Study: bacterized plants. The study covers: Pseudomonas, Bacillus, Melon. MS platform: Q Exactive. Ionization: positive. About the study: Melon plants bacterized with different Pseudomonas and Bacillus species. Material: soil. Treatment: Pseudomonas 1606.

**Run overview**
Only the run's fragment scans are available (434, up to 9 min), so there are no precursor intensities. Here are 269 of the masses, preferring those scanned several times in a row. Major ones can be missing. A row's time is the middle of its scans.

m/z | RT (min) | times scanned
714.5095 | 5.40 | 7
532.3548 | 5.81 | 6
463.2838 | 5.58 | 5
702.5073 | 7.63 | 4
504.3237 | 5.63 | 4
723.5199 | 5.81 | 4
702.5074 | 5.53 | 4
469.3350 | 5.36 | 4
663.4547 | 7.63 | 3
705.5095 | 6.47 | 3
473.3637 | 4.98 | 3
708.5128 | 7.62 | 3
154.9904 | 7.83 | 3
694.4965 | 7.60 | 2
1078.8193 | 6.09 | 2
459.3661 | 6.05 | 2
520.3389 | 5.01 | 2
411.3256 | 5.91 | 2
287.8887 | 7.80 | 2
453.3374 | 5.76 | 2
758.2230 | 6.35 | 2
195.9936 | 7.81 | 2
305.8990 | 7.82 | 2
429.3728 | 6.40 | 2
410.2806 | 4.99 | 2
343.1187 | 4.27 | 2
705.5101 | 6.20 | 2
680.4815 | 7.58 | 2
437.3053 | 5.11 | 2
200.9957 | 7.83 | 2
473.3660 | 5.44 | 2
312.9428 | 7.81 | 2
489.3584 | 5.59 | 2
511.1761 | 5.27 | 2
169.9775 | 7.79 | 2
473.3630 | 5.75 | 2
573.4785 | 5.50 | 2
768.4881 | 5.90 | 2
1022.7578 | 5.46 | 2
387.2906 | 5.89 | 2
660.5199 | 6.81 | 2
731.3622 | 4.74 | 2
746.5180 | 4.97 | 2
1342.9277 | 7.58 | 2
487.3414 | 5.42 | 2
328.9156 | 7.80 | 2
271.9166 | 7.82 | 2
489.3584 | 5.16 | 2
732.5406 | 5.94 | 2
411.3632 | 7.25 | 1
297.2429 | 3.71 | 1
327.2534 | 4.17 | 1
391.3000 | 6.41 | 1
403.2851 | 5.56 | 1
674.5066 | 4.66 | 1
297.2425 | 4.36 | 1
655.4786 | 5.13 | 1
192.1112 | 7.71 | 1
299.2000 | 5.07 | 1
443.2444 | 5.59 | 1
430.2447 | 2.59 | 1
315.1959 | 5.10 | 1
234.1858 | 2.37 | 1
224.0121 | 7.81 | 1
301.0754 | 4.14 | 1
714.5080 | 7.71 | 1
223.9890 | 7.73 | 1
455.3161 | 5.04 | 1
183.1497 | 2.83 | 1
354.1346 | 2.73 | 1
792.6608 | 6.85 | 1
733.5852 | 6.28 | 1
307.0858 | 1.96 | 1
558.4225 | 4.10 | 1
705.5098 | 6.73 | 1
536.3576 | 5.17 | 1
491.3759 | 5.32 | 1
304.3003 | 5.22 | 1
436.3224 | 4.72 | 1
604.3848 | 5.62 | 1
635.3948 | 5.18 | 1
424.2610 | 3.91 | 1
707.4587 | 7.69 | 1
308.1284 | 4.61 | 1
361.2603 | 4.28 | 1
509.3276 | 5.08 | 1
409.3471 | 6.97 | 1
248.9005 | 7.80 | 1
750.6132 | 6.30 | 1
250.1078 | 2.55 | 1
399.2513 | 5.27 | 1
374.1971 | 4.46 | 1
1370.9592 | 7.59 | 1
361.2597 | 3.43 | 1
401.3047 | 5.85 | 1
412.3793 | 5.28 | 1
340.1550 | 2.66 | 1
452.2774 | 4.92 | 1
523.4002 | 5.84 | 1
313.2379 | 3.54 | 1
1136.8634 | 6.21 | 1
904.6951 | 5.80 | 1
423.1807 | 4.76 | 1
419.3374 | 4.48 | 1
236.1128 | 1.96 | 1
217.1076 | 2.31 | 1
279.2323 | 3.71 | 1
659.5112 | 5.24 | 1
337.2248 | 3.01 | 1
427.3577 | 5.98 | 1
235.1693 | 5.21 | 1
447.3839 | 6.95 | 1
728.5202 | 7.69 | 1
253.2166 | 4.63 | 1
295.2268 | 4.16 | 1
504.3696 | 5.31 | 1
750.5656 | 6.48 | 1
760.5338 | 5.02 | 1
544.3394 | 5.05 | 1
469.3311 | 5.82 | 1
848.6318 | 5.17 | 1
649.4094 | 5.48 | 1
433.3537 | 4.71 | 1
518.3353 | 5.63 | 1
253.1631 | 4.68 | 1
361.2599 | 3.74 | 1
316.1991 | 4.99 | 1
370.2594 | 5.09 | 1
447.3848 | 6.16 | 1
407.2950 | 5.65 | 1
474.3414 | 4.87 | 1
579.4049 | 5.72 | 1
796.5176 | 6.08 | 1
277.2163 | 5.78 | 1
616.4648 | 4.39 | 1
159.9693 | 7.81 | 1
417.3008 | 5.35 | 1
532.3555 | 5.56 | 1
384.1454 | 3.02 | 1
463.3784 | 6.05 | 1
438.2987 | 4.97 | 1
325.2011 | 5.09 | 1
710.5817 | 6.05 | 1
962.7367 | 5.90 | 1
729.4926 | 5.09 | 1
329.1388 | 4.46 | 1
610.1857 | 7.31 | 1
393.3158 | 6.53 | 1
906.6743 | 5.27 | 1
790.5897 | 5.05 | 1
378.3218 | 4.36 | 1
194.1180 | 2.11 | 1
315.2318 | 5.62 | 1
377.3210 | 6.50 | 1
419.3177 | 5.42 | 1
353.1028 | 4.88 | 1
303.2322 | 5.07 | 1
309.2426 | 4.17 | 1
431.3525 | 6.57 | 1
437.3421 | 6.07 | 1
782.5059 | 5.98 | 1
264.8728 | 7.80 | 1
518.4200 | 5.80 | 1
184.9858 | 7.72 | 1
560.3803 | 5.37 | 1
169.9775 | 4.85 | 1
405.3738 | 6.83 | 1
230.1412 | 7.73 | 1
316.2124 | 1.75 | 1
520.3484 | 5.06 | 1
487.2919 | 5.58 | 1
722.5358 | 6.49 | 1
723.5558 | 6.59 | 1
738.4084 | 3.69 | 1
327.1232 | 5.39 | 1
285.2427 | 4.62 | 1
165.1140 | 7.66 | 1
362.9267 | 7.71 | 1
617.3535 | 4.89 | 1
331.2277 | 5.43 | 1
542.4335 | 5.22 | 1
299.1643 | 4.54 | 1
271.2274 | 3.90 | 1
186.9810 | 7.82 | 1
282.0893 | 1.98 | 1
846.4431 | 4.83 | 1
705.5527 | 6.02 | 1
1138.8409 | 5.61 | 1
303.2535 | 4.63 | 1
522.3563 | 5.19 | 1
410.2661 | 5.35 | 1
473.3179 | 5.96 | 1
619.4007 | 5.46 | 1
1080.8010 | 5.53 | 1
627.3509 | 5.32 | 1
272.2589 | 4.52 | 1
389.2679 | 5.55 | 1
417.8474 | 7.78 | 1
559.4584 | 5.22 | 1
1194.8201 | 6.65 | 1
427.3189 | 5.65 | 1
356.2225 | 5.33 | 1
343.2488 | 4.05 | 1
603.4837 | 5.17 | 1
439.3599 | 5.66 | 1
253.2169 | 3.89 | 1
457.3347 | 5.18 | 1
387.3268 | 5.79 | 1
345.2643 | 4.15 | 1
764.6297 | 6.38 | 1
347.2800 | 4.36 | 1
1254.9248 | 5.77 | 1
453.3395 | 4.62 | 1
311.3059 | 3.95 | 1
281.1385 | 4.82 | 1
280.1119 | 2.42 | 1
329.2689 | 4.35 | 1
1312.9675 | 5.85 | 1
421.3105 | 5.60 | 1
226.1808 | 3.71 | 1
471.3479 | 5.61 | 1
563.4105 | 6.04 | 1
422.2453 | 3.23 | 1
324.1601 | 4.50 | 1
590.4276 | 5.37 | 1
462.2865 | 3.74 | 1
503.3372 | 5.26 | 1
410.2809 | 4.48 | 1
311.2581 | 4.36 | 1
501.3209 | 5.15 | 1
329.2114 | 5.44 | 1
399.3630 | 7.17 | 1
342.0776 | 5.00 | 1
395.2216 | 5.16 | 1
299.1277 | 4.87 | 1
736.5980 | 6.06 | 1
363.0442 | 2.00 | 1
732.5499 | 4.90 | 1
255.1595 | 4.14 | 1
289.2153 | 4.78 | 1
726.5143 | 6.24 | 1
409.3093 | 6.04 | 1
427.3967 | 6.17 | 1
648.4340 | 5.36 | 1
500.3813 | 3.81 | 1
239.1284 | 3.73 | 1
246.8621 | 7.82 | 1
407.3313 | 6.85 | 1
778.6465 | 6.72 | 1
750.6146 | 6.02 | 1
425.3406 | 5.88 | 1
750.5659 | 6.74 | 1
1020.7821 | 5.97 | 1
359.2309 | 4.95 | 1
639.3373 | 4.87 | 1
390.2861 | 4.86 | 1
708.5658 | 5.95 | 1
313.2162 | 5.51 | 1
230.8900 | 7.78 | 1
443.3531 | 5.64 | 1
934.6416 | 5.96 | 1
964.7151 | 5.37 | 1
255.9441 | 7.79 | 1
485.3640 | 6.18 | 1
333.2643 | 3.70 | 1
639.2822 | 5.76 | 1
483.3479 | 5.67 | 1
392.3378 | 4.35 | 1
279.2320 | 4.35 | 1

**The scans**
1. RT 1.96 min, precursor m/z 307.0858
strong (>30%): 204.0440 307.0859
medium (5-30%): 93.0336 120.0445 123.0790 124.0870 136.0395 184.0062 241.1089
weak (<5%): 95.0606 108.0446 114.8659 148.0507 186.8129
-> [M+H]+ of C13H14N4O3S, probably Cc1cc(C)nc(NS(=O)(=O)c2ccc(NC=O)cc2)n1. Class: Benzene and substituted derivatives.
Peaks: 93.0336 C6H5O+; 120.0445 C7H6NO+ (piece *c1ccc(NC=O)cc1); 123.0790 C6H9N3+•; 124.0870 C6H10N3+ (piece *Nc1nc(C)cc(C)n1); 136.0395 C7H6NO2+; 148.0507 C7H6N3O+; 184.0062 C7H6NO3S+ (piece *S(=O)(=O)c1ccc(NC=O)cc1); 204.0440 C6H10N3O3S+; 241.1089 C13H13N4O+; 307.0859 C13H15N4O3S+ precursor
Possible structures for C13H14N4O3S [M+H]+ (probability): Cc1cc(C)nc(NS(=O)(=O)c2ccc(NC=O)cc2)n1 73%; something else 27%

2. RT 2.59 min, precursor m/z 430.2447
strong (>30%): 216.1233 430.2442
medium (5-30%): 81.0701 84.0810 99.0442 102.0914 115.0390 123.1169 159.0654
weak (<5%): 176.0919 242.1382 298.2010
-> [M+H]+ of C21H35NO8, probably COC(=O)CCC(=O)OCCN1C(C)(C)CC(OC(=O)CCC(=O)OC)CC1(C)C. Class: Carboxylic acids and derivatives.
Peaks: 81.0701 C6H9+; 84.0810 C5H10N+ tetrahydropyridinium (piperidine type); 99.0442 C5H7O2+; 102.0914 C5H12NO+; 115.0390 C5H7O3+ (piece *C(=O)CCC(=O)OC); 123.1169 C9H15+; 159.0654 C7H11O4+ (piece *CCOC(=O)CCC(=O)OC); 216.1233 C10H18NO4+; 430.2442 C21H36NO8+ precursor
Possible structures for C21H35NO8 [M+H]+ (probability): COC(=O)CCC(=O)OCCN1C(C)(C)CC(OC(=O)CCC(=O)OC)CC1(C)C 78%; something else 22%

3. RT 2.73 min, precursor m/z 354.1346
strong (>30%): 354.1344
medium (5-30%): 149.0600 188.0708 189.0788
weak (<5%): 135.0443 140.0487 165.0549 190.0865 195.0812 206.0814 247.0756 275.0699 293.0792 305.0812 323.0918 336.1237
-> C20H19NO5, seen as [M+H]+. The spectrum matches Protopine, CN1CCc2cc3c(cc2C(=O)Cc2ccc4c(c2C1)OCO4)OCO3 (MSI level 2).
Peaks: 135.0443 C8H7O2+ methylenedioxybenzyl or methoxybenzoyl; 149.0600 C9H9O2+; 165.0549 C9H9O3+; 188.0708 C11H10NO2+; 189.0788 C11H11NO2+•; 190.0865 C11H12NO2+; 206.0814 C11H12NO3+; 247.0756 C17H11O2+; 275.0699 C18H11O3+; 305.0812 C19H13O4+; 323.0918 C19H15O5+; 336.1237 C20H18NO4+; 354.1344 C20H20NO5+ precursor

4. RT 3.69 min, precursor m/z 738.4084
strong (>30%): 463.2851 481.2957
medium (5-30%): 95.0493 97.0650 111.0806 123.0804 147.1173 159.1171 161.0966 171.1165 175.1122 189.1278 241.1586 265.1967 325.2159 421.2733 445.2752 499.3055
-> Level 3: C38H56O13 | [M+NH4]+ | Cucurbitacin B 2-O-beta-D-glucoside or isomer | CC(=O)OC(C)(C)C=CC(=O)C(C)(O)C1C(O)CC2(C)C3CC=C4C(CC(OC5OC(CO)C(O)C(O)C5O)C(=O)C4(C)C)C3(C)C(=O)CC12C. Class: Lipids and lipid-like molecules > Steroids and steroid derivatives.
Peaks: 95.0493 C6H7O+; 97.0650 C6H9O+; 111.0806 C7H11O+; 123.0804 C8H11O+; 147.1173 C11H15+; 159.1171 C12H15+; 161.0966 C11H13O+; 171.1165 C13H15+; 175.1122 C12H15O+; 189.1278 C13H17O+; 241.1586 C17H21O+; 265.1967 C20H25+; 325.2159 C22H29O2+; 421.2733 C28H37O3+; 481.2957 C30H41O5+

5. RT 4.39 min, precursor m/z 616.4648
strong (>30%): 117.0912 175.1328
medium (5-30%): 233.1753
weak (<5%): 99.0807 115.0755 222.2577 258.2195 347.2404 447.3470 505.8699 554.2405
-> PPG (10), CC(O)COC(C)COC(C)COC(C)COC(C)COC(C)COC(C)COC(C)COC(C)COC(C)CO or a close isomer (C30H62O11, [M+NH4]+). Class: Organooxygen compounds.
Peaks: 115.0755 C6H11O2+; 117.0912 C6H13O2+; 175.1328 C9H19O3+; 233.1753 C12H25O4+
Possible structures for C30H62O11 [M+NH4]+ (probability): PPG (10), CC(O)COC(C)COC(C)COC(C)COC(C)COC(C)COC(C)COC(C)COC(C)COC(C)CO 47%; CC(O)COC(C)COC(C)COC(C)COC(C)COCC(C)OCC(C)OCC(C)OCC(C)OCC(C)O 10%; something else 43%

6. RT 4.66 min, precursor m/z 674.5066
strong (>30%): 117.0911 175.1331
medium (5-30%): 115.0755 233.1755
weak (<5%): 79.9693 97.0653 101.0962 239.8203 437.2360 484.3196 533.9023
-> [M+NH4]+ of C33H68O12, probably PPG (11), CC(O)COC(C)COC(C)COC(C)COC(C)COC(C)COC(C)COC(C)COC(C)COC(C)COC(C)CO. Class: Organooxygen compounds.
Peaks: 115.0755 C6H11O2+; 117.0911 C6H13O2+; 175.1331 C9H19O3+; 233.1755 C12H25O4+
Possible structures for C33H68O12 [M+NH4]+ (probability): PPG (11), CC(O)COC(C)COC(C)COC(C)COC(C)COC(C)COC(C)COC(C)COC(C)COC(C)COC(C)CO 70%; something else 30%

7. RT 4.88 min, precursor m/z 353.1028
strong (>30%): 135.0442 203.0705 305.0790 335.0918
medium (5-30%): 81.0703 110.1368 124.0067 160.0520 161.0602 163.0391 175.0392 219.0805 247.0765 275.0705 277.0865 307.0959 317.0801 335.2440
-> [M+H]+ of C20H16O6; a weak lead is Savinin, O=C1OCC(Cc2ccc3c(c2)OCO3)C1=Cc1ccc2c(c1)OCO2 or something close to it.
Peaks: 81.0703 C6H9+; 135.0442 C8H7O2+; 160.0520 C10H8O2+•; 161.0602 C10H9O2+; 163.0391 C9H7O3+; 175.0392 C10H7O3+; 203.0705 C12H11O3+; 219.0805 C16H11O+; 247.0765 C17H11O2+; 275.0705 C18H11O3+; 277.0865 C18H13O3+; 307.0959 C19H15O4+; 317.0801 C20H13O4+; 335.0918 C20H15O5+
Possible structures (probability): Savinin, O=C1OCC(Cc2ccc3c(c2)OCO3)C1=Cc1ccc2c(c1)OCO2 as [M+H]+ 46%; O=C1OCC(Cc2ccc3c(c2)OCO3)C1=Cc1cccc2c1OCO2 as [M+H]+ 10%; Parabenzlactone, O=C1OCC(C(O)c2ccc3c(c2)OCO3)C1Cc1ccc2c(c1)OCO2 as [M+H-H2O]+ 4%; Meridinol, O=C1OCC(Cc2ccc3c(c2)OCO3)C1(O)Cc1ccc2c(c1)OCO2 as [M+H-H2O]+ 3%; something else 37%

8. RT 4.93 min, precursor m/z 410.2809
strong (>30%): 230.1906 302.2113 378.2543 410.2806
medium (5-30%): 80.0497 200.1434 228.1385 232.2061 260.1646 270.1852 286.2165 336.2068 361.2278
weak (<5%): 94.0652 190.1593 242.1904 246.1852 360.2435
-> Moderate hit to Marineosin a, COC1CC(c2ccc[nH]2)=NC12OC(C)CC1CCCCCCCc3ccc([nH]3)C12; C25H35N3O2 as [M+H]+. The formula is firmer than the structure.
Peaks: 80.0497 C5H6N+; 94.0652 C6H8N+; 190.1593 C13H20N+; 200.1434 C14H18N+; 228.1385 C15H18NO+; 230.1906 C16H24N+; 232.2061 C16H26N+; 242.1904 C17H24N+; 246.1852 C16H24NO+; 260.1646 C16H22NO2+; 270.1852 C18H24NO+; 286.2165 C19H28NO+; 302.2113 C19H28NO2+; 336.2068 C21H26N3O+; 360.2435 C24H30N3+; 361.2278 C24H29N2O+; 378.2543 C24H32N3O+; 410.2806 C25H36N3O2+ precursor

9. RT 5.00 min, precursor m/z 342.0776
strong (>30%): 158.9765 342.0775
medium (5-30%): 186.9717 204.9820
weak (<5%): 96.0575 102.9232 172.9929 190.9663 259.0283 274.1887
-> [M+H]+ of C15H17Cl2N3O2: Propiconazole, CCCC1COC(Cn2cncn2)(c2ccc(Cl)cc2Cl)O1. Class: Benzene and substituted derivatives.
Peaks: 158.9765 C7H5Cl2+; 186.9717 C8H5Cl2O+; 204.9820 C8H7Cl2O2+; 342.0775 C15H18Cl2N3O2+ precursor
Possible structures for C15H17Cl2N3O2 [M+H]+ (probability): Propiconazole, CCCC1COC(Cn2cncn2)(c2ccc(Cl)cc2Cl)O1 95%; something else 5%

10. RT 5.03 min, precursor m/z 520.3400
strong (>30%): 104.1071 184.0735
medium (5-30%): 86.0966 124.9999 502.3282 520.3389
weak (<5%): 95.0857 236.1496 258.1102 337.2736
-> lysophosphatidylcholine; LPC 18:2; C26H50NO7P; [M+H]+.
Peaks: 86.0966 C5H12N+; 104.1071 C5H14NO+; 124.9999 C2H6O4P+; 184.0735 C5H15NO4P+; 502.3282 C26H49NO6P+; 520.3389 C26H51NO7P+ precursor

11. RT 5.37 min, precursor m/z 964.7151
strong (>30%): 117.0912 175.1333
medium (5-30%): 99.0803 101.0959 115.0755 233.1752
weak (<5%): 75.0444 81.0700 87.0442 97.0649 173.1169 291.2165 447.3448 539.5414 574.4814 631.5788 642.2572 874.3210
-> [M+NH4]+ of C48H98O17, probably CC(O)COC(C)COC(C)COC(C)COC(C)COC(C)COC(C)COC(C)COC(C)COC(C)COC(C)COC(C)COC(C)COC(C)COC(C)COC(C)CO. Class: Organooxygen compounds.
Peaks: 87.0442 C4H7O2+; 97.0649 C6H9O+; 99.0803 C6H11O+; 101.0959 C6H13O+; 115.0755 C6H11O2+; 117.0912 C6H13O2+; 175.1333 C9H19O3+; 233.1752 C12H25O4+
Possible structures for C48H98O17 [M+NH4]+ (probability): CC(O)COC(C)COC(C)COC(C)COC(C)COC(C)COC(C)COC(C)COC(C)COC(C)COC(C)COC(C)COC(C)COC(C)COC(C)COC(C)CO 75%; something else 25%

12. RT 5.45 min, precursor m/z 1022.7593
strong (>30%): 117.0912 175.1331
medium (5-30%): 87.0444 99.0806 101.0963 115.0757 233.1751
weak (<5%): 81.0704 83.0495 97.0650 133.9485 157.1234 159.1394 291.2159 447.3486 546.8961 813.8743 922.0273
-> Tentatively CC(O)COC(C)COC(C)COC(C)COC(C)COC(C)COC(C)COC(C)COC(C)COC(C)COC(C)COC(C)COC(C)COC(C)COC(C)COC(C)COC(C)CO (C51H104O18, [M+NH4]+).
Peaks: 87.0444 C4H7O2+; 97.0650 C6H9O+; 99.0806 C6H11O+; 101.0963 C6H13O+; 115.0757 C6H11O2+; 117.0912 C6H13O2+; 175.1331 C9H19O3+; 233.1751 C12H25O4+; 447.3486 C28H47O4+
Possible structures for C51H104O18 [M+NH4]+ (probability): CC(O)COC(C)COC(C)COC(C)COC(C)COC(C)COC(C)COC(C)COC(C)COC(C)COC(C)COC(C)COC(C)COC(C)COC(C)COC(C)COC(C)CO 61%; something else 39%

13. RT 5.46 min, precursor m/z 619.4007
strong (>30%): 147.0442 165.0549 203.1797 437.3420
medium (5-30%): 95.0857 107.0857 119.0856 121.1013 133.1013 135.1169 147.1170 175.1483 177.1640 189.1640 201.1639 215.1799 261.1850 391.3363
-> [M+H]+ of C39H54O6; a weak lead is 3-O-cis-Coumaroylmaslinic acid, CC1(C)CCC2(C(=O)O)CCC3(C)C(=CCC4C5(C)CC(O)C(OC(=O)C=Cc6ccc(O)cc6)C(C)(C)C5CCC43C)C2C1 or something close to it. Class: Prenol lipids.
Peaks: 95.0857 C7H11+; 107.0857 C8H11+; 119.0856 C9H11+; 133.1013 C10H13+; 135.1169 C10H15+; 147.0442 C9H7O2+; 147.1170 C11H15+; 165.0549 C9H9O3+; 175.1483 C13H19+; 177.1640 C13H21+; 189.1640 C14H21+; 201.1639 C15H21+; 203.1797 C15H23+; 215.1799 C16H23+; 261.1850 C17H25O2+; 391.3363 C29H43+; 437.3420 C30H45O2+
Possible structures for C39H54O6 [M+H]+ (probability): 3-O-cis-Coumaroylmaslinic acid, CC1(C)CCC2(C(=O)O)CCC3(C)C(=CCC4C5(C)CC(O)C(OC(=O)C=Cc6ccc(O)cc6)C(C)(C)C5CCC43C)C2C1 17%; CC1CCC2(C(=O)O)CCC3(C)C(=CCC4C5(C)CC(O)C(OC(=O)C=Cc6ccc(O)cc6)C(C)(C)C5CCC43C)C2C1C 9%; something else 74%

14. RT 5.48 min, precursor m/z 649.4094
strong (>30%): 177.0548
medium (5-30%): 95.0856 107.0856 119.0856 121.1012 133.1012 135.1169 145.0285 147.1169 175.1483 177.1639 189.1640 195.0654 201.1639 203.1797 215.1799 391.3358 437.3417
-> [M+H]+ of C40H56O7; a weak lead is Eucalyptolic acid, COc1cc(C=CC(=O)OC2C(O)CC3(C)C(CCC4(C)C3CC=C3C5CC(C)(C)CCC5(C(=O)O)CCC34C)C2(C)C)ccc1O or something close to it. Class: Prenol lipids.
Peaks: 95.0856 C7H11+; 107.0856 C8H11+; 119.0856 C9H11+; 133.1012 C10H13+; 135.1169 C10H15+; 145.0285 C9H5O2+; 147.1169 C11H15+; 175.1483 C13H19+; 177.0548 C10H9O3+; 177.1639 C13H21+; 189.1640 C14H21+; 195.0654 C10H11O4+; 201.1639 C15H21+; 203.1797 C15H23+; 215.1799 C16H23+; 391.3358 C29H43+; 437.3417 C30H45O2+

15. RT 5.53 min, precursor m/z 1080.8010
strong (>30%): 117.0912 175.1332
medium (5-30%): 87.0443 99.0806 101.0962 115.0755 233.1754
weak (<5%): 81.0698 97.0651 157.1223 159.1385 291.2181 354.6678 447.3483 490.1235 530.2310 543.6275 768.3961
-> Tentatively CC(O)COC(C)COC(C)COC(C)COC(C)COC(C)COC(C)COC(C)COC(C)COC(C)COC(C)COC(C)COC(C)COC(C)COC(C)COC(C)COC(C)COC(C)CO (C54H110O19, [M+NH4]+). Class: Organooxygen compounds.
Peaks: 87.0443 C4H7O2+; 99.0806 C6H11O+; 101.0962 C6H13O+; 115.0755 C6H11O2+; 117.0912 C6H13O2+; 175.1332 C9H19O3+; 233.1754 C12H25O4+
Possible structures for C54H110O19 [M+NH4]+ (probability): CC(O)COC(C)COC(C)COC(C)COC(C)COC(C)COC(C)COC(C)COC(C)COC(C)COC(C)COC(C)COC(C)COC(C)COC(C)COC(C)COC(C)COC(C)CO 64%; something else 36%

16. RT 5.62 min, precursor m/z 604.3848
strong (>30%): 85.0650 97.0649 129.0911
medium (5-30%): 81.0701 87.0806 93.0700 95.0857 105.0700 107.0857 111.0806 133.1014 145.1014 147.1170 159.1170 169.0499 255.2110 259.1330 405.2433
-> Tentatively Tetronomycin, C=C1OC(=O)C(C(=O)C(C)C2C(C)CCCC2C=C(CO)C2OC(C=CCC3CCC(C(C)OC)O3)CCC2C)=C1O (C34H50O8, [M+NH4]+).
Peaks: 81.0701 C6H9+; 85.0650 C5H9O+; 87.0806 C5H11O+; 93.0700 C7H9+; 95.0857 C7H11+; 97.0649 C6H9O+; 105.0700 C8H9+; 107.0857 C8H11+; 111.0806 C7H11O+; 129.0911 C7H13O2+; 133.1014 C10H13+; 145.1014 C11H13+; 147.1170 C11H15+; 159.1170 C12H15+; 169.0499 C8H9O4+; 255.2110 C19H27+; 259.1330 C16H19O3+
Possible structures for C34H50O8 [M+NH4]+ (probability): Tetronomycin, C=C1OC(=O)C(C(=O)C(C)C2C(C)CCCC2C=C(CO)C2OC(C=CCC3CCC(C(C)OC)O3)CCC2C)=C1O 65%; something else 35%

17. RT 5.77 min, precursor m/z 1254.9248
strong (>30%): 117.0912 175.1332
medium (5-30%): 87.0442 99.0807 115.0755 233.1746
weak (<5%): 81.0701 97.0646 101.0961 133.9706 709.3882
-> [M+NH4]+ of C63H128O22, probably CC(O)COC(C)COC(C)COC(C)COC(C)COC(C)COC(C)COC(C)COC(C)COC(C)COC(C)COC(C)COC(C)COC(C)COC(C)COC(C)COC(C)COC(C)COC(C)COC(C)COC(C)CO.
Peaks: 81.0701 C6H9+; 87.0442 C4H7O2+; 97.0646 C6H9O+; 99.0807 C6H11O+; 115.0755 C6H11O2+; 117.0912 C6H13O2+; 175.1332 C9H19O3+; 233.1746 C12H25O4+
Possible structures for C63H128O22 [M+NH4]+ (probability): CC(O)COC(C)COC(C)COC(C)COC(C)COC(C)COC(C)COC(C)COC(C)COC(C)COC(C)COC(C)COC(C)COC(C)COC(C)COC(C)COC(C)COC(C)COC(C)COC(C)COC(C)CO 77%; something else 23%

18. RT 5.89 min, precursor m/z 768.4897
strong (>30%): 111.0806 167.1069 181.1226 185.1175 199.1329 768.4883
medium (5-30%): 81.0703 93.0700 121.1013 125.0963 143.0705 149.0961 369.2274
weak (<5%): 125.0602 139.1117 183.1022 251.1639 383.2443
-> [M+NH4]+ of Monactin (C41H66O12); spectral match. CCC1CC2CCC(O2)C(C)C(=O)OC(C)CC2CCC(O2)C(C)C(=O)OC(C)CC2CCC(O2)C(C)C(=O)OC(C)CC2CCC(O2)C(C)C(=O)O1. Belongs to Phenylpropanoids and polyketides / Macrolides and analogues.
Peaks: 93.0700 C7H9+; 111.0806 C7H11O+; 125.0963 C8H13O+; 143.0705 C7H11O3+; 149.0961 C10H13O+; 167.1069 C10H15O2+; 181.1226 C11H17O2+; 183.1022 C10H15O3+; 185.1175 C10H17O3+; 199.1329 C11H19O3+; 369.2274 C20H33O6+; 383.2443 C21H35O6+; 768.4883 C41H70NO12+ precursor

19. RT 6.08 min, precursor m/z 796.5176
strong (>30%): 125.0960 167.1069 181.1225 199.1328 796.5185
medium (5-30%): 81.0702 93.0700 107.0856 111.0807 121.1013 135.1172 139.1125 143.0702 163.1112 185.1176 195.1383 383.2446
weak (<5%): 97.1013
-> Trinactin, C43H70O12, [M+NH4]+, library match (level 2). SMILES CCC1CC2CCC(O2)C(C)C(=O)OC(CC)CC2CCC(O2)C(C)C(=O)OC(CC)CC2CCC(O2)C(C)C(=O)OC(C)CC2CCC(O2)C(C)C(=O)O1. Belongs to Macrolides and analogues.
Peaks: 81.0702 C6H9+; 93.0700 C7H9+; 107.0856 C8H11+; 111.0807 C7H11O+; 125.0960 C8H13O+; 135.1172 C10H15+; 143.0702 C7H11O3+; 163.1112 C11H15O+; 167.1069 C10H15O2+; 181.1225 C11H17O2+; 185.1176 C10H17O3+; 199.1328 C11H19O3+; 383.2446 C21H35O6+; 796.5185 C43H74NO12+ precursor

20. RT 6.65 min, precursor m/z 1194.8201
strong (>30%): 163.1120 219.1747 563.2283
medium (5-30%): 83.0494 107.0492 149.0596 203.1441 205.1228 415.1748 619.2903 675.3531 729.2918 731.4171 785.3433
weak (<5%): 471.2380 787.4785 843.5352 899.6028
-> [M+NH4]+ of C73H108O12, probably Antioxidant 1010, CC(C)(C)c1cc(CCC(=O)OCC(COC(=O)CCc2cc(C(C)(C)C)c(O)c(C(C)(C)C)c2)(COC(=O)CCc2cc(C(C)(C)C)c(O)c(C(C)(C)C)c2)COC(=O)CCc2cc(C(C)(C)C)c(O)c(C(C)(C)C)c2)cc(C(C)(C)C)c1O.
Peaks: 83.0494 C5H7O+; 107.0492 C7H7O+ hydroxybenzyl; 149.0596 C9H9O2+; 163.1120 C11H15O+; 203.1441 C14H19O+; 205.1228 C13H17O2+; 219.1747 C15H23O+ (piece *Cc1cc(C(C)(C)C)c(O)c(C(C)(C)C)c1); 415.1748 C23H27O7+; 471.2380 C27H35O7+; 675.3531 C40H51O9+; 729.2918 C41H45O12+; 731.4171 C44H59O9+
Possible structures for C73H108O12 [M+NH4]+ (probability): Antioxidant 1010, CC(C)(C)c1cc(CCC(=O)OCC(COC(=O)CCc2cc(C(C)(C)C)c(O)c(C(C)(C)C)c2)(COC(=O)CCc2cc(C(C)(C)C)c(O)c(C(C)(C)C)c2)COC(=O)CCc2cc(C(C)(C)C)c(O)c(C(C)(C)C)c2)cc(C(C)(C)C)c1O 85%; something else 15%

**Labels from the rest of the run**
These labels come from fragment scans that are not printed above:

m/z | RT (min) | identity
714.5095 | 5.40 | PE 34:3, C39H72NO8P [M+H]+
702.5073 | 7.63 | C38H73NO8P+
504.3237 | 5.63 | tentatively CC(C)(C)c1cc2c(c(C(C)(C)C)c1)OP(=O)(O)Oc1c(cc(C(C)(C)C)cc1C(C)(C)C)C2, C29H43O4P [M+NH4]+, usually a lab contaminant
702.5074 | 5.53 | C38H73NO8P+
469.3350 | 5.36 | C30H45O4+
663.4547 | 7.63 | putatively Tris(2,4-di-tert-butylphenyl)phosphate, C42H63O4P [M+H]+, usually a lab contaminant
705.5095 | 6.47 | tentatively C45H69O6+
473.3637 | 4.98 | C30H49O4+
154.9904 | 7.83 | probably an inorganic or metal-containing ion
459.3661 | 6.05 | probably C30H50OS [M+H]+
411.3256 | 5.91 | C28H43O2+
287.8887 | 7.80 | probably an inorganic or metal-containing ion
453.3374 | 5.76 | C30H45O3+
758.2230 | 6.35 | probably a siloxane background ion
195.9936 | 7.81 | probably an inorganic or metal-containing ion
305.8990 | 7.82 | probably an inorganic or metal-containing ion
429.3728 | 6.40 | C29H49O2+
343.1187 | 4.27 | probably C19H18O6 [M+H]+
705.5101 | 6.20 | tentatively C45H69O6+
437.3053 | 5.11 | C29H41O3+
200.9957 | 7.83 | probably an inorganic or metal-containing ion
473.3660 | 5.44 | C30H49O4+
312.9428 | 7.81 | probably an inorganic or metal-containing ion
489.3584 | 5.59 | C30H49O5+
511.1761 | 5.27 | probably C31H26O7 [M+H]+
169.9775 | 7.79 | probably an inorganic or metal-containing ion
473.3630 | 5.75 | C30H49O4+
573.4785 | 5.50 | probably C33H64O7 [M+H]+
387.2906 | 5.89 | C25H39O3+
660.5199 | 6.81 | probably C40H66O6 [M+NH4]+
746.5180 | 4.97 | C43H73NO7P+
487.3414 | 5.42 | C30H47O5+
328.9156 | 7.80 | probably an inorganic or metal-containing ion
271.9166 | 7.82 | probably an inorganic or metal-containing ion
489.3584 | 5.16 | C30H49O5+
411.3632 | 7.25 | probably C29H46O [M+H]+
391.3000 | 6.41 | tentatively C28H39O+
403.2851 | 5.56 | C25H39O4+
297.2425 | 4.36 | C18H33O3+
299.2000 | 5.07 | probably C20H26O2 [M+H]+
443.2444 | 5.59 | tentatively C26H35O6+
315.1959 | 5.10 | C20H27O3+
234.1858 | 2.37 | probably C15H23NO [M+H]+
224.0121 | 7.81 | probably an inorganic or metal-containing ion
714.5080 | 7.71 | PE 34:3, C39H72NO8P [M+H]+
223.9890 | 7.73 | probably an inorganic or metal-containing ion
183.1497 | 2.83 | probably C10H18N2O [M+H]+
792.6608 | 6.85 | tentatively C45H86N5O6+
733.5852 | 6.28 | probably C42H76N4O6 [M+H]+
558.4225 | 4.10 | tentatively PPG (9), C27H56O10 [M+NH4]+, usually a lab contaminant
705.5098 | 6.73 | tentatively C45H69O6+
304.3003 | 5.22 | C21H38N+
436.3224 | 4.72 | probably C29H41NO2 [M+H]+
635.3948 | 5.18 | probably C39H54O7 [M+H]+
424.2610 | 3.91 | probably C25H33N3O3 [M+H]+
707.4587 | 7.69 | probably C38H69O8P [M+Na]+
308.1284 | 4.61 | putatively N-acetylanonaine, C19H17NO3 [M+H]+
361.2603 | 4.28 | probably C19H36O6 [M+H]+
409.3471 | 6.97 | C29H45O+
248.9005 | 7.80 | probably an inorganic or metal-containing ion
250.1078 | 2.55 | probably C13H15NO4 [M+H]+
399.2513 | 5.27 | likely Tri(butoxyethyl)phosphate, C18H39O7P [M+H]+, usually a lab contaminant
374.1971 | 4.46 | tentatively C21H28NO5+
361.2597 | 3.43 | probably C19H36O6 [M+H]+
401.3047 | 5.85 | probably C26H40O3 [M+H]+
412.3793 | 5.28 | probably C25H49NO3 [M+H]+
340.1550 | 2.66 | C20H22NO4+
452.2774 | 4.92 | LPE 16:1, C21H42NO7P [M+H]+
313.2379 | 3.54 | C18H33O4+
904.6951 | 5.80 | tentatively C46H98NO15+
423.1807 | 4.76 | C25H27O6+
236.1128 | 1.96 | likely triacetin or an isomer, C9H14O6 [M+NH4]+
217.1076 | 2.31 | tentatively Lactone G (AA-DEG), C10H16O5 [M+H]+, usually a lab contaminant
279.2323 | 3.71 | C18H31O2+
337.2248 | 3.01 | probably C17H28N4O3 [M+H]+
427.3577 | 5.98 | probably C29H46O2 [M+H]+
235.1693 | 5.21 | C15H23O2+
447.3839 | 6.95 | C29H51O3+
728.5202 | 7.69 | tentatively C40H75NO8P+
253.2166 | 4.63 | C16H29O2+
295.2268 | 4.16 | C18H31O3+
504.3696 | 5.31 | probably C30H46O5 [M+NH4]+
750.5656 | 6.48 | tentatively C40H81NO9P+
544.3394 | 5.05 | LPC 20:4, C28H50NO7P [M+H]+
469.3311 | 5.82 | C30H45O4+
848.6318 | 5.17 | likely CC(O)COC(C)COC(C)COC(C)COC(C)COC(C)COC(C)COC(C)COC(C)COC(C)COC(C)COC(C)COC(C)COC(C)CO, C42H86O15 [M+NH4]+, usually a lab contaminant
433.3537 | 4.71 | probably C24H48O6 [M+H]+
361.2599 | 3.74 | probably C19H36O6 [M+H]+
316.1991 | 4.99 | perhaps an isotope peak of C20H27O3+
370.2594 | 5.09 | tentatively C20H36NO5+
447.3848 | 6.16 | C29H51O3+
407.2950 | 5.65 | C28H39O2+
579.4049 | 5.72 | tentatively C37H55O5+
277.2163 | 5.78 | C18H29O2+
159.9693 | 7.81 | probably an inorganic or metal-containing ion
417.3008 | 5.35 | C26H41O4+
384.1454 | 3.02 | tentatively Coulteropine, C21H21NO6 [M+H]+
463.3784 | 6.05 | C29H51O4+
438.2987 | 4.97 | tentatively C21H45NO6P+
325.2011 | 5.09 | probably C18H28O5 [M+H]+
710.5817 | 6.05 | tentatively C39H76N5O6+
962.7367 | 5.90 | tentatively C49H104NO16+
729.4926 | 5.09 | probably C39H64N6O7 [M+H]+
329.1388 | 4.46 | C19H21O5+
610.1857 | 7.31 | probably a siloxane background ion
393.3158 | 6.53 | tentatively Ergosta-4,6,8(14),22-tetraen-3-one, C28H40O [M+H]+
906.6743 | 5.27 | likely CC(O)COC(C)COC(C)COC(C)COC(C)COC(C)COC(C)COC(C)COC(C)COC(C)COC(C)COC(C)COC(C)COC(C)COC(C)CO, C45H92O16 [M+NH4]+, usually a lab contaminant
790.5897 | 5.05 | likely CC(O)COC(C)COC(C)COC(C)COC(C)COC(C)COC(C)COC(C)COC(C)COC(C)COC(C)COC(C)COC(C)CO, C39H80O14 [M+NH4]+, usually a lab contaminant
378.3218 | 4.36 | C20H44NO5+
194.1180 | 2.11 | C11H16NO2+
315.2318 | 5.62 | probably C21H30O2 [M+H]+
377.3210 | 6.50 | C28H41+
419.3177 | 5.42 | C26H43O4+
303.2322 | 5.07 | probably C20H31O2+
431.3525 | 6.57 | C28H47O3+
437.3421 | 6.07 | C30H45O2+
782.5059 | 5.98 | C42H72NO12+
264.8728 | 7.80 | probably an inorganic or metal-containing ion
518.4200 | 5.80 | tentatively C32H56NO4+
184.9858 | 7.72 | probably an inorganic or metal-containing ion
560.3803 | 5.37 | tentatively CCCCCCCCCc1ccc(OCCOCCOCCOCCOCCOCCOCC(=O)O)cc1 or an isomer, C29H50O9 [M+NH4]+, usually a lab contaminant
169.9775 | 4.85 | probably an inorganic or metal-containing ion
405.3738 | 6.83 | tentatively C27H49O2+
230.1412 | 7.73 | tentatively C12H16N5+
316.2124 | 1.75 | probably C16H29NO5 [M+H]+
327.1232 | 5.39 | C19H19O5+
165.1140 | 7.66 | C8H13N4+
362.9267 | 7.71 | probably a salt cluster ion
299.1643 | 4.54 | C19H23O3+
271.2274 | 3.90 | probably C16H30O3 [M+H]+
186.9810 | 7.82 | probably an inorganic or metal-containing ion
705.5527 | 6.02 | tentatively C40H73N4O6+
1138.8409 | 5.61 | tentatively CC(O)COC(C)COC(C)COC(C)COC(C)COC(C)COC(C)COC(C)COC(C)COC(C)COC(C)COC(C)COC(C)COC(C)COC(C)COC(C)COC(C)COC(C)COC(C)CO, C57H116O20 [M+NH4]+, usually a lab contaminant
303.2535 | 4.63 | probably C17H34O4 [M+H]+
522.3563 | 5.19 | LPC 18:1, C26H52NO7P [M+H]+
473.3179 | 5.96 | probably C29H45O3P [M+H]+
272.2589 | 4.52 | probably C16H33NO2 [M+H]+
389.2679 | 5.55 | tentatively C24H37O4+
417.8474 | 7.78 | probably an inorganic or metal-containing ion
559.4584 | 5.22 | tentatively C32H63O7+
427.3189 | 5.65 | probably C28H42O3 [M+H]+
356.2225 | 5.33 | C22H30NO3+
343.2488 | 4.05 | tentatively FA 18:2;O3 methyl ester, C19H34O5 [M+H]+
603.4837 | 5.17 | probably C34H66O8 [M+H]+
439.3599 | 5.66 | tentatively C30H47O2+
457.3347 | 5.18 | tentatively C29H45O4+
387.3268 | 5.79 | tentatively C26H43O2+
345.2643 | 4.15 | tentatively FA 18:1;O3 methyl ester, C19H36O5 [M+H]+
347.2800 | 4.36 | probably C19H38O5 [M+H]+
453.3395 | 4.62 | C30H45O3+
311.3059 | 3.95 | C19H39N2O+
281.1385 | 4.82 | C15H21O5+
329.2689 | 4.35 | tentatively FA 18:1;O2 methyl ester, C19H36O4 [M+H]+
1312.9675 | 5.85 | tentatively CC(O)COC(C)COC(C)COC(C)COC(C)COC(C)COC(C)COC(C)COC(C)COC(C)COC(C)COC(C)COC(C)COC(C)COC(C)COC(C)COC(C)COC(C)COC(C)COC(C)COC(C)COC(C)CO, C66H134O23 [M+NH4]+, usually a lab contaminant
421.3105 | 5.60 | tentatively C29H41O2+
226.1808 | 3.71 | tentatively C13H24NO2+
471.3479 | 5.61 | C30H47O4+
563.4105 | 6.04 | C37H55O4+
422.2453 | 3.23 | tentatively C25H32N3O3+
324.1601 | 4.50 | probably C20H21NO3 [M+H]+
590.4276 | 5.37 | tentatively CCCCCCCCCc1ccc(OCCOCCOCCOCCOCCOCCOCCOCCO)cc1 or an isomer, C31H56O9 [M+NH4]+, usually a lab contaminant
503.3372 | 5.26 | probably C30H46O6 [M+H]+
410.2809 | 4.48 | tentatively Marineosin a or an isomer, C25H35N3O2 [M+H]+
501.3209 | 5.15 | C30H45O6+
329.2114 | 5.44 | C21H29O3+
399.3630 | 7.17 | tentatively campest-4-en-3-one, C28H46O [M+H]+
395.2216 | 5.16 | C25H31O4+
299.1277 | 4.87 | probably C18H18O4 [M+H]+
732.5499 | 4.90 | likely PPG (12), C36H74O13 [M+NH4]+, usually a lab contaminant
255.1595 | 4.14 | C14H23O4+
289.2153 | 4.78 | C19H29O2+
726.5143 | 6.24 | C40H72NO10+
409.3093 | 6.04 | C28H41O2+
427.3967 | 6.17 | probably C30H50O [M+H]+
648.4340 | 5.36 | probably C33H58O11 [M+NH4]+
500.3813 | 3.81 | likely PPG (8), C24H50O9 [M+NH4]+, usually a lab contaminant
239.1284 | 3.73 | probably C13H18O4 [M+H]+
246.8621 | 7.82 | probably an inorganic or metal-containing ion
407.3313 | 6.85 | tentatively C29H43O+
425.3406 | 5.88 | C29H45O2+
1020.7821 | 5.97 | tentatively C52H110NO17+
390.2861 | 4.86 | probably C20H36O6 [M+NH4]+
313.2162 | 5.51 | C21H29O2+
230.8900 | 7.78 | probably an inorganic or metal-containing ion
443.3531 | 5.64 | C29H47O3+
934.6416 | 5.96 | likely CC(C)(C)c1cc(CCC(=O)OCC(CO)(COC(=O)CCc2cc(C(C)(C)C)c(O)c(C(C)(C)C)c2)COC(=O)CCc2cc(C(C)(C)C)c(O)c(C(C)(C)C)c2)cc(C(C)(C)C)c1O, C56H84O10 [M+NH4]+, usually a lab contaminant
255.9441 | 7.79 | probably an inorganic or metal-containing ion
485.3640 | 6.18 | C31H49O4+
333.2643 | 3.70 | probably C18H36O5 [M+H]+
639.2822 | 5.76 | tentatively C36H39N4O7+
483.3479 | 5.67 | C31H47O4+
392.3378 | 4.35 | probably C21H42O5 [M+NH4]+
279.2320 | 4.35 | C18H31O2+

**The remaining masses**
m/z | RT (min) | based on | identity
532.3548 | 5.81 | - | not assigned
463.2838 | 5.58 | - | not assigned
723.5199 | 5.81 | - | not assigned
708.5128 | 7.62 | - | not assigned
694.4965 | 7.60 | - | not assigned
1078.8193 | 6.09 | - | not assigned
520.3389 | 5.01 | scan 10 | LPC 18:2, C26H50NO7P [M+H]+
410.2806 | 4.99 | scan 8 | tentatively Marineosin a or an isomer, C25H35N3O2 [M+H]+
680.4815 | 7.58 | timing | probably [M+NH4]+ of the molecule that gives 663.4547 (putatively Tris(2,4-di-tert-butylphenyl)phosphate), usually a lab contaminant
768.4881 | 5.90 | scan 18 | putatively Monactin, C41H66O12 [M+NH4]+
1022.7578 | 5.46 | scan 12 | tentatively CC(O)COC(C)COC(C)COC(C)COC(C)COC(C)COC(C)COC(C)COC(C)COC(C)COC(C)COC(C)COC(C)COC(C)COC(C)COC(C)COC(C)CO, C51H104O18 [M+NH4]+, usually a lab contaminant
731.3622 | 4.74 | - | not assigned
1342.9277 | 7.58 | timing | probably [2M+NH4]+ of the molecule that gives 663.4547 (putatively Tris(2,4-di-tert-butylphenyl)phosphate), usually a lab contaminant
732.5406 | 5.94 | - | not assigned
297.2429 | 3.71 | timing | probably [M+H-2H2O]+ of the molecule that gives 333.2643 (C18H36O5)
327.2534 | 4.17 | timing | probably [M+H-H2O]+ of the molecule that gives 345.2643 (tentatively FA 18:1;O3 methyl ester)
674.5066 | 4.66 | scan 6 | likely PPG (11), C33H68O12 [M+NH4]+, usually a lab contaminant
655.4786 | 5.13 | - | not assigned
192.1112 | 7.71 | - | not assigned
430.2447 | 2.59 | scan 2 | likely COC(=O)CCC(=O)OCCN1C(C)(C)CC(OC(=O)CCC(=O)OC)CC1(C)C, C21H35NO8 [M+H]+, usually a lab contaminant
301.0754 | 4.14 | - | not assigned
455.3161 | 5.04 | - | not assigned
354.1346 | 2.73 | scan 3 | putatively Protopine, C20H19NO5 [M+H]+
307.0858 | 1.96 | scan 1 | likely Cc1cc(C)nc(NS(=O)(=O)c2ccc(NC=O)cc2)n1, C13H14N4O3S [M+H]+
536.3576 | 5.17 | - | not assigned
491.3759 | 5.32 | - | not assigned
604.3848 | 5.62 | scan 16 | tentatively Tetronomycin, C34H50O8 [M+NH4]+
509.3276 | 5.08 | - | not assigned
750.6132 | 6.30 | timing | probably [M+NH4]+ of the molecule that gives 733.5852 (C42H76N4O6)
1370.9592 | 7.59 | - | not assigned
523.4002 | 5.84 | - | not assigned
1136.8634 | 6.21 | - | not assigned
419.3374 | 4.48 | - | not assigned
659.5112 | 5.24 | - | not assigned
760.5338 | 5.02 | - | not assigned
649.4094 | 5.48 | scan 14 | tentatively Eucalyptolic acid or an isomer, C40H56O7 [M+H]+
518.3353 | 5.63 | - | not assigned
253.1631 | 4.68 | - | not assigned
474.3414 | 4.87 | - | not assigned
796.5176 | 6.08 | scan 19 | putatively Trinactin, C43H70O12 [M+NH4]+
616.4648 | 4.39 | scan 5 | PPG (10) or an isomer, C30H62O11 [M+NH4]+, usually a lab contaminant
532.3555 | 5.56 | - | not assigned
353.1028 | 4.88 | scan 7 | tentatively Savinin or an isomer, C20H16O6 [M+H]+
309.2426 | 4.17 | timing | probably [M+H-2H2O]+ of the molecule that gives 345.2643 (tentatively FA 18:1;O3 methyl ester)
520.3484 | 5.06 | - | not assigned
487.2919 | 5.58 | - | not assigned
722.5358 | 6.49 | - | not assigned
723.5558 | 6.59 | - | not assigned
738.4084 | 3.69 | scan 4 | tentatively Cucurbitacin B 2-O-beta-D-glucoside or an isomer, C38H56O13 [M+NH4]+
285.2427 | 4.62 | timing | probably [M+H-H2O]+ of the molecule that gives 303.2535 (C17H34O4)
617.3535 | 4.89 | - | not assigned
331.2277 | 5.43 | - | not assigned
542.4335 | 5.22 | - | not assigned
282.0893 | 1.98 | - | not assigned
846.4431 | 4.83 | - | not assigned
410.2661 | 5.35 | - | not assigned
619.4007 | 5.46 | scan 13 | tentatively 3-O-cis-Coumaroylmaslinic acid or an isomer, C39H54O6 [M+H]+
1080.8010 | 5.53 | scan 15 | tentatively CC(O)COC(C)COC(C)COC(C)COC(C)COC(C)COC(C)COC(C)COC(C)COC(C)COC(C)COC(C)COC(C)COC(C)COC(C)COC(C)COC(C)COC(C)CO, C54H110O19 [M+NH4]+, usually a lab contaminant
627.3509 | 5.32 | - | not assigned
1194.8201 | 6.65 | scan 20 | likely Antioxidant 1010, C73H108O12 [M+NH4]+, usually a lab contaminant
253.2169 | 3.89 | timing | probably [M+H-H2O]+ of the molecule that gives 271.2274 (C16H30O3)
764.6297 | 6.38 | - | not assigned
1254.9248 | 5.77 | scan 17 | likely CC(O)COC(C)COC(C)COC(C)COC(C)COC(C)COC(C)COC(C)COC(C)COC(C)COC(C)COC(C)COC(C)COC(C)COC(C)COC(C)COC(C)COC(C)COC(C)COC(C)COC(C)CO, C63H128O22 [M+NH4]+, usually a lab contaminant
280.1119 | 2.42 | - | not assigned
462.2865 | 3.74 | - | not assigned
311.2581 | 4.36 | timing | probably [M+H-H2O]+ of the molecule that gives 329.2689 (tentatively FA 18:1;O2 methyl ester)
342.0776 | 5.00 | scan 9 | Propiconazole, C15H17Cl2N3O2 [M+H]+
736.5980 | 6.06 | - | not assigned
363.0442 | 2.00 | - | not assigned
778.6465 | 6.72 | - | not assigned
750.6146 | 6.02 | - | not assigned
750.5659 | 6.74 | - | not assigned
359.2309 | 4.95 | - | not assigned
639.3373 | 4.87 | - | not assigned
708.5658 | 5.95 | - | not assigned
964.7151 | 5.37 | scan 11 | likely CC(O)COC(C)COC(C)COC(C)COC(C)COC(C)COC(C)COC(C)COC(C)COC(C)COC(C)COC(C)COC(C)COC(C)COC(C)COC(C)CO, C48H98O17 [M+NH4]+, usually a lab contaminant

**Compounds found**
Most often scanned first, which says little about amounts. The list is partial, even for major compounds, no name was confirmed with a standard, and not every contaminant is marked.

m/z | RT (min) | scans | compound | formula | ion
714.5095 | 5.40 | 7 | PE 34:3 | C39H72NO8P | [M+H]+
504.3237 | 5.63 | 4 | tentatively CC(C)(C)c1cc2c(c(C(C)(C)C)c1)OP(=O)(O)Oc1c(cc(C(C)(C)C)cc1C(C)(C)C)C2, usually a lab contaminant | C29H43O4P | [M+NH4]+
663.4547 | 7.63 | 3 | putatively Tris(2,4-di-tert-butylphenyl)phosphate, usually a lab contaminant | C42H63O4P | [M+H]+
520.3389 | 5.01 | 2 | LPC 18:2 | C26H50NO7P | [M+H]+
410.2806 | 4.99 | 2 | tentatively Marineosin a or an isomer | C25H35N3O2 | [M+H]+
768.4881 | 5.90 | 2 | putatively Monactin | C41H66O12 | [M+NH4]+
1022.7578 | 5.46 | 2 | tentatively CC(O)COC(C)COC(C)COC(C)COC(C)COC(C)COC(C)COC(C)COC(C)COC(C)COC(C)COC(C)COC(C)COC(C)COC(C)COC(C)COC(C)CO, usually a lab contaminant | C51H104O18 | [M+NH4]+
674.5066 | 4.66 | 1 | likely PPG (11), usually a lab contaminant | C33H68O12 | [M+NH4]+
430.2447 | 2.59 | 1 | likely COC(=O)CCC(=O)OCCN1C(C)(C)CC(OC(=O)CCC(=O)OC)CC1(C)C, usually a lab contaminant | C21H35NO8 | [M+H]+
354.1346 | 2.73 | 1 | putatively Protopine | C20H19NO5 | [M+H]+
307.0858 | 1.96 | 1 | likely Cc1cc(C)nc(NS(=O)(=O)c2ccc(NC=O)cc2)n1 | C13H14N4O3S | [M+H]+
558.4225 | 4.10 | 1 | tentatively PPG (9), usually a lab contaminant | C27H56O10 | [M+NH4]+
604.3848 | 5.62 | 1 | tentatively Tetronomycin | C34H50O8 | [M+NH4]+
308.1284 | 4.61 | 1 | putatively N-acetylanonaine | C19H17NO3 | [M+H]+
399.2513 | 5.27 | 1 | likely Tri(butoxyethyl)phosphate, usually a lab contaminant | C18H39O7P | [M+H]+
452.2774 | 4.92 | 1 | LPE 16:1 | C21H42NO7P | [M+H]+
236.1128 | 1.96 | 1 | likely triacetin or an isomer | C9H14O6 | [M+NH4]+
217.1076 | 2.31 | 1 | tentatively Lactone G (AA-DEG), usually a lab contaminant | C10H16O5 | [M+H]+
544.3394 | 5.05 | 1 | LPC 20:4 | C28H50NO7P | [M+H]+
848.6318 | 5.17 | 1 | likely CC(O)COC(C)COC(C)COC(C)COC(C)COC(C)COC(C)COC(C)COC(C)COC(C)COC(C)COC(C)COC(C)COC(C)CO, usually a lab contaminant | C42H86O15 | [M+NH4]+
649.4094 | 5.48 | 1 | tentatively Eucalyptolic acid or an isomer | C40H56O7 | [M+H]+
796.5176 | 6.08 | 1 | putatively Trinactin | C43H70O12 | [M+NH4]+
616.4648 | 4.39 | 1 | PPG (10) or an isomer, usually a lab contaminant | C30H62O11 | [M+NH4]+
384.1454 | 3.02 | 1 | tentatively Coulteropine | C21H21NO6 | [M+H]+
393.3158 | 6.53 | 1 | tentatively Ergosta-4,6,8(14),22-tetraen-3-one | C28H40O | [M+H]+
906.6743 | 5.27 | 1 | likely CC(O)COC(C)COC(C)COC(C)COC(C)COC(C)COC(C)COC(C)COC(C)COC(C)COC(C)COC(C)COC(C)COC(C)COC(C)CO, usually a lab contaminant | C45H92O16 | [M+NH4]+
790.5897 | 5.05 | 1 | likely CC(O)COC(C)COC(C)COC(C)COC(C)COC(C)COC(C)COC(C)COC(C)COC(C)COC(C)COC(C)COC(C)CO, usually a lab contaminant | C39H80O14 | [M+NH4]+
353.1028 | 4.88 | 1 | tentatively Savinin or an isomer | C20H16O6 | [M+H]+
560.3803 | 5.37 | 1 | tentatively CCCCCCCCCc1ccc(OCCOCCOCCOCCOCCOCCOCC(=O)O)cc1 or an isomer, usually a lab contaminant | C29H50O9 | [M+NH4]+
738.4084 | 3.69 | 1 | tentatively Cucurbitacin B 2-O-beta-D-glucoside or an isomer | C38H56O13 | [M+NH4]+
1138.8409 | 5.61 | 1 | tentatively CC(O)COC(C)COC(C)COC(C)COC(C)COC(C)COC(C)COC(C)COC(C)COC(C)COC(C)COC(C)COC(C)COC(C)COC(C)COC(C)COC(C)COC(C)COC(C)CO, usually a lab contaminant | C57H116O20 | [M+NH4]+
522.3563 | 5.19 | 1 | LPC 18:1 | C26H52NO7P | [M+H]+
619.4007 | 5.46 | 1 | tentatively 3-O-cis-Coumaroylmaslinic acid or an isomer | C39H54O6 | [M+H]+
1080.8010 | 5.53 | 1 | tentatively CC(O)COC(C)COC(C)COC(C)COC(C)COC(C)COC(C)COC(C)COC(C)COC(C)COC(C)COC(C)COC(C)COC(C)COC(C)COC(C)COC(C)COC(C)CO, usually a lab contaminant | C54H110O19 | [M+NH4]+
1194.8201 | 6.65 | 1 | likely Antioxidant 1010, usually a lab contaminant | C73H108O12 | [M+NH4]+
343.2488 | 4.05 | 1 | tentatively FA 18:2;O3 methyl ester | C19H34O5 | [M+H]+
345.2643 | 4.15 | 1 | tentatively FA 18:1;O3 methyl ester | C19H36O5 | [M+H]+
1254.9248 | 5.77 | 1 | likely CC(O)COC(C)COC(C)COC(C)COC(C)COC(C)COC(C)COC(C)COC(C)COC(C)COC(C)COC(C)COC(C)COC(C)COC(C)COC(C)COC(C)COC(C)COC(C)COC(C)COC(C)CO, usually a lab contaminant | C63H128O22 | [M+NH4]+
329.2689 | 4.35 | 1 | tentatively FA 18:1;O2 methyl ester | C19H36O4 | [M+H]+
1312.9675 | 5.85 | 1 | tentatively CC(O)COC(C)COC(C)COC(C)COC(C)COC(C)COC(C)COC(C)COC(C)COC(C)COC(C)COC(C)COC(C)COC(C)COC(C)COC(C)COC(C)COC(C)COC(C)COC(C)COC(C)COC(C)CO, usually a lab contaminant | C66H134O23 | [M+NH4]+
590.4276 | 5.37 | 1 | tentatively CCCCCCCCCc1ccc(OCCOCCOCCOCCOCCOCCOCCOCCO)cc1 or an isomer, usually a lab contaminant | C31H56O9 | [M+NH4]+
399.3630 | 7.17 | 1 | tentatively campest-4-en-3-one | C28H46O | [M+H]+
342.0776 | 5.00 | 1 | Propiconazole | C15H17Cl2N3O2 | [M+H]+
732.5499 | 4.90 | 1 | likely PPG (12), usually a lab contaminant | C36H74O13 | [M+NH4]+
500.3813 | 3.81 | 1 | likely PPG (8), usually a lab contaminant | C24H50O9 | [M+NH4]+
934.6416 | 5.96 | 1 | likely CC(C)(C)c1cc(CCC(=O)OCC(CO)(COC(=O)CCc2cc(C(C)(C)C)c(O)c(C(C)(C)C)c2)COC(=O)CCc2cc(C(C)(C)C)c(O)c(C(C)(C)C)c2)cc(C(C)(C)C)c1O, usually a lab contaminant | C56H84O10 | [M+NH4]+
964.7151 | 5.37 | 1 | likely CC(O)COC(C)COC(C)COC(C)COC(C)COC(C)COC(C)COC(C)COC(C)COC(C)COC(C)COC(C)COC(C)COC(C)COC(C)COC(C)CO, usually a lab contaminant | C48H98O17 | [M+NH4]+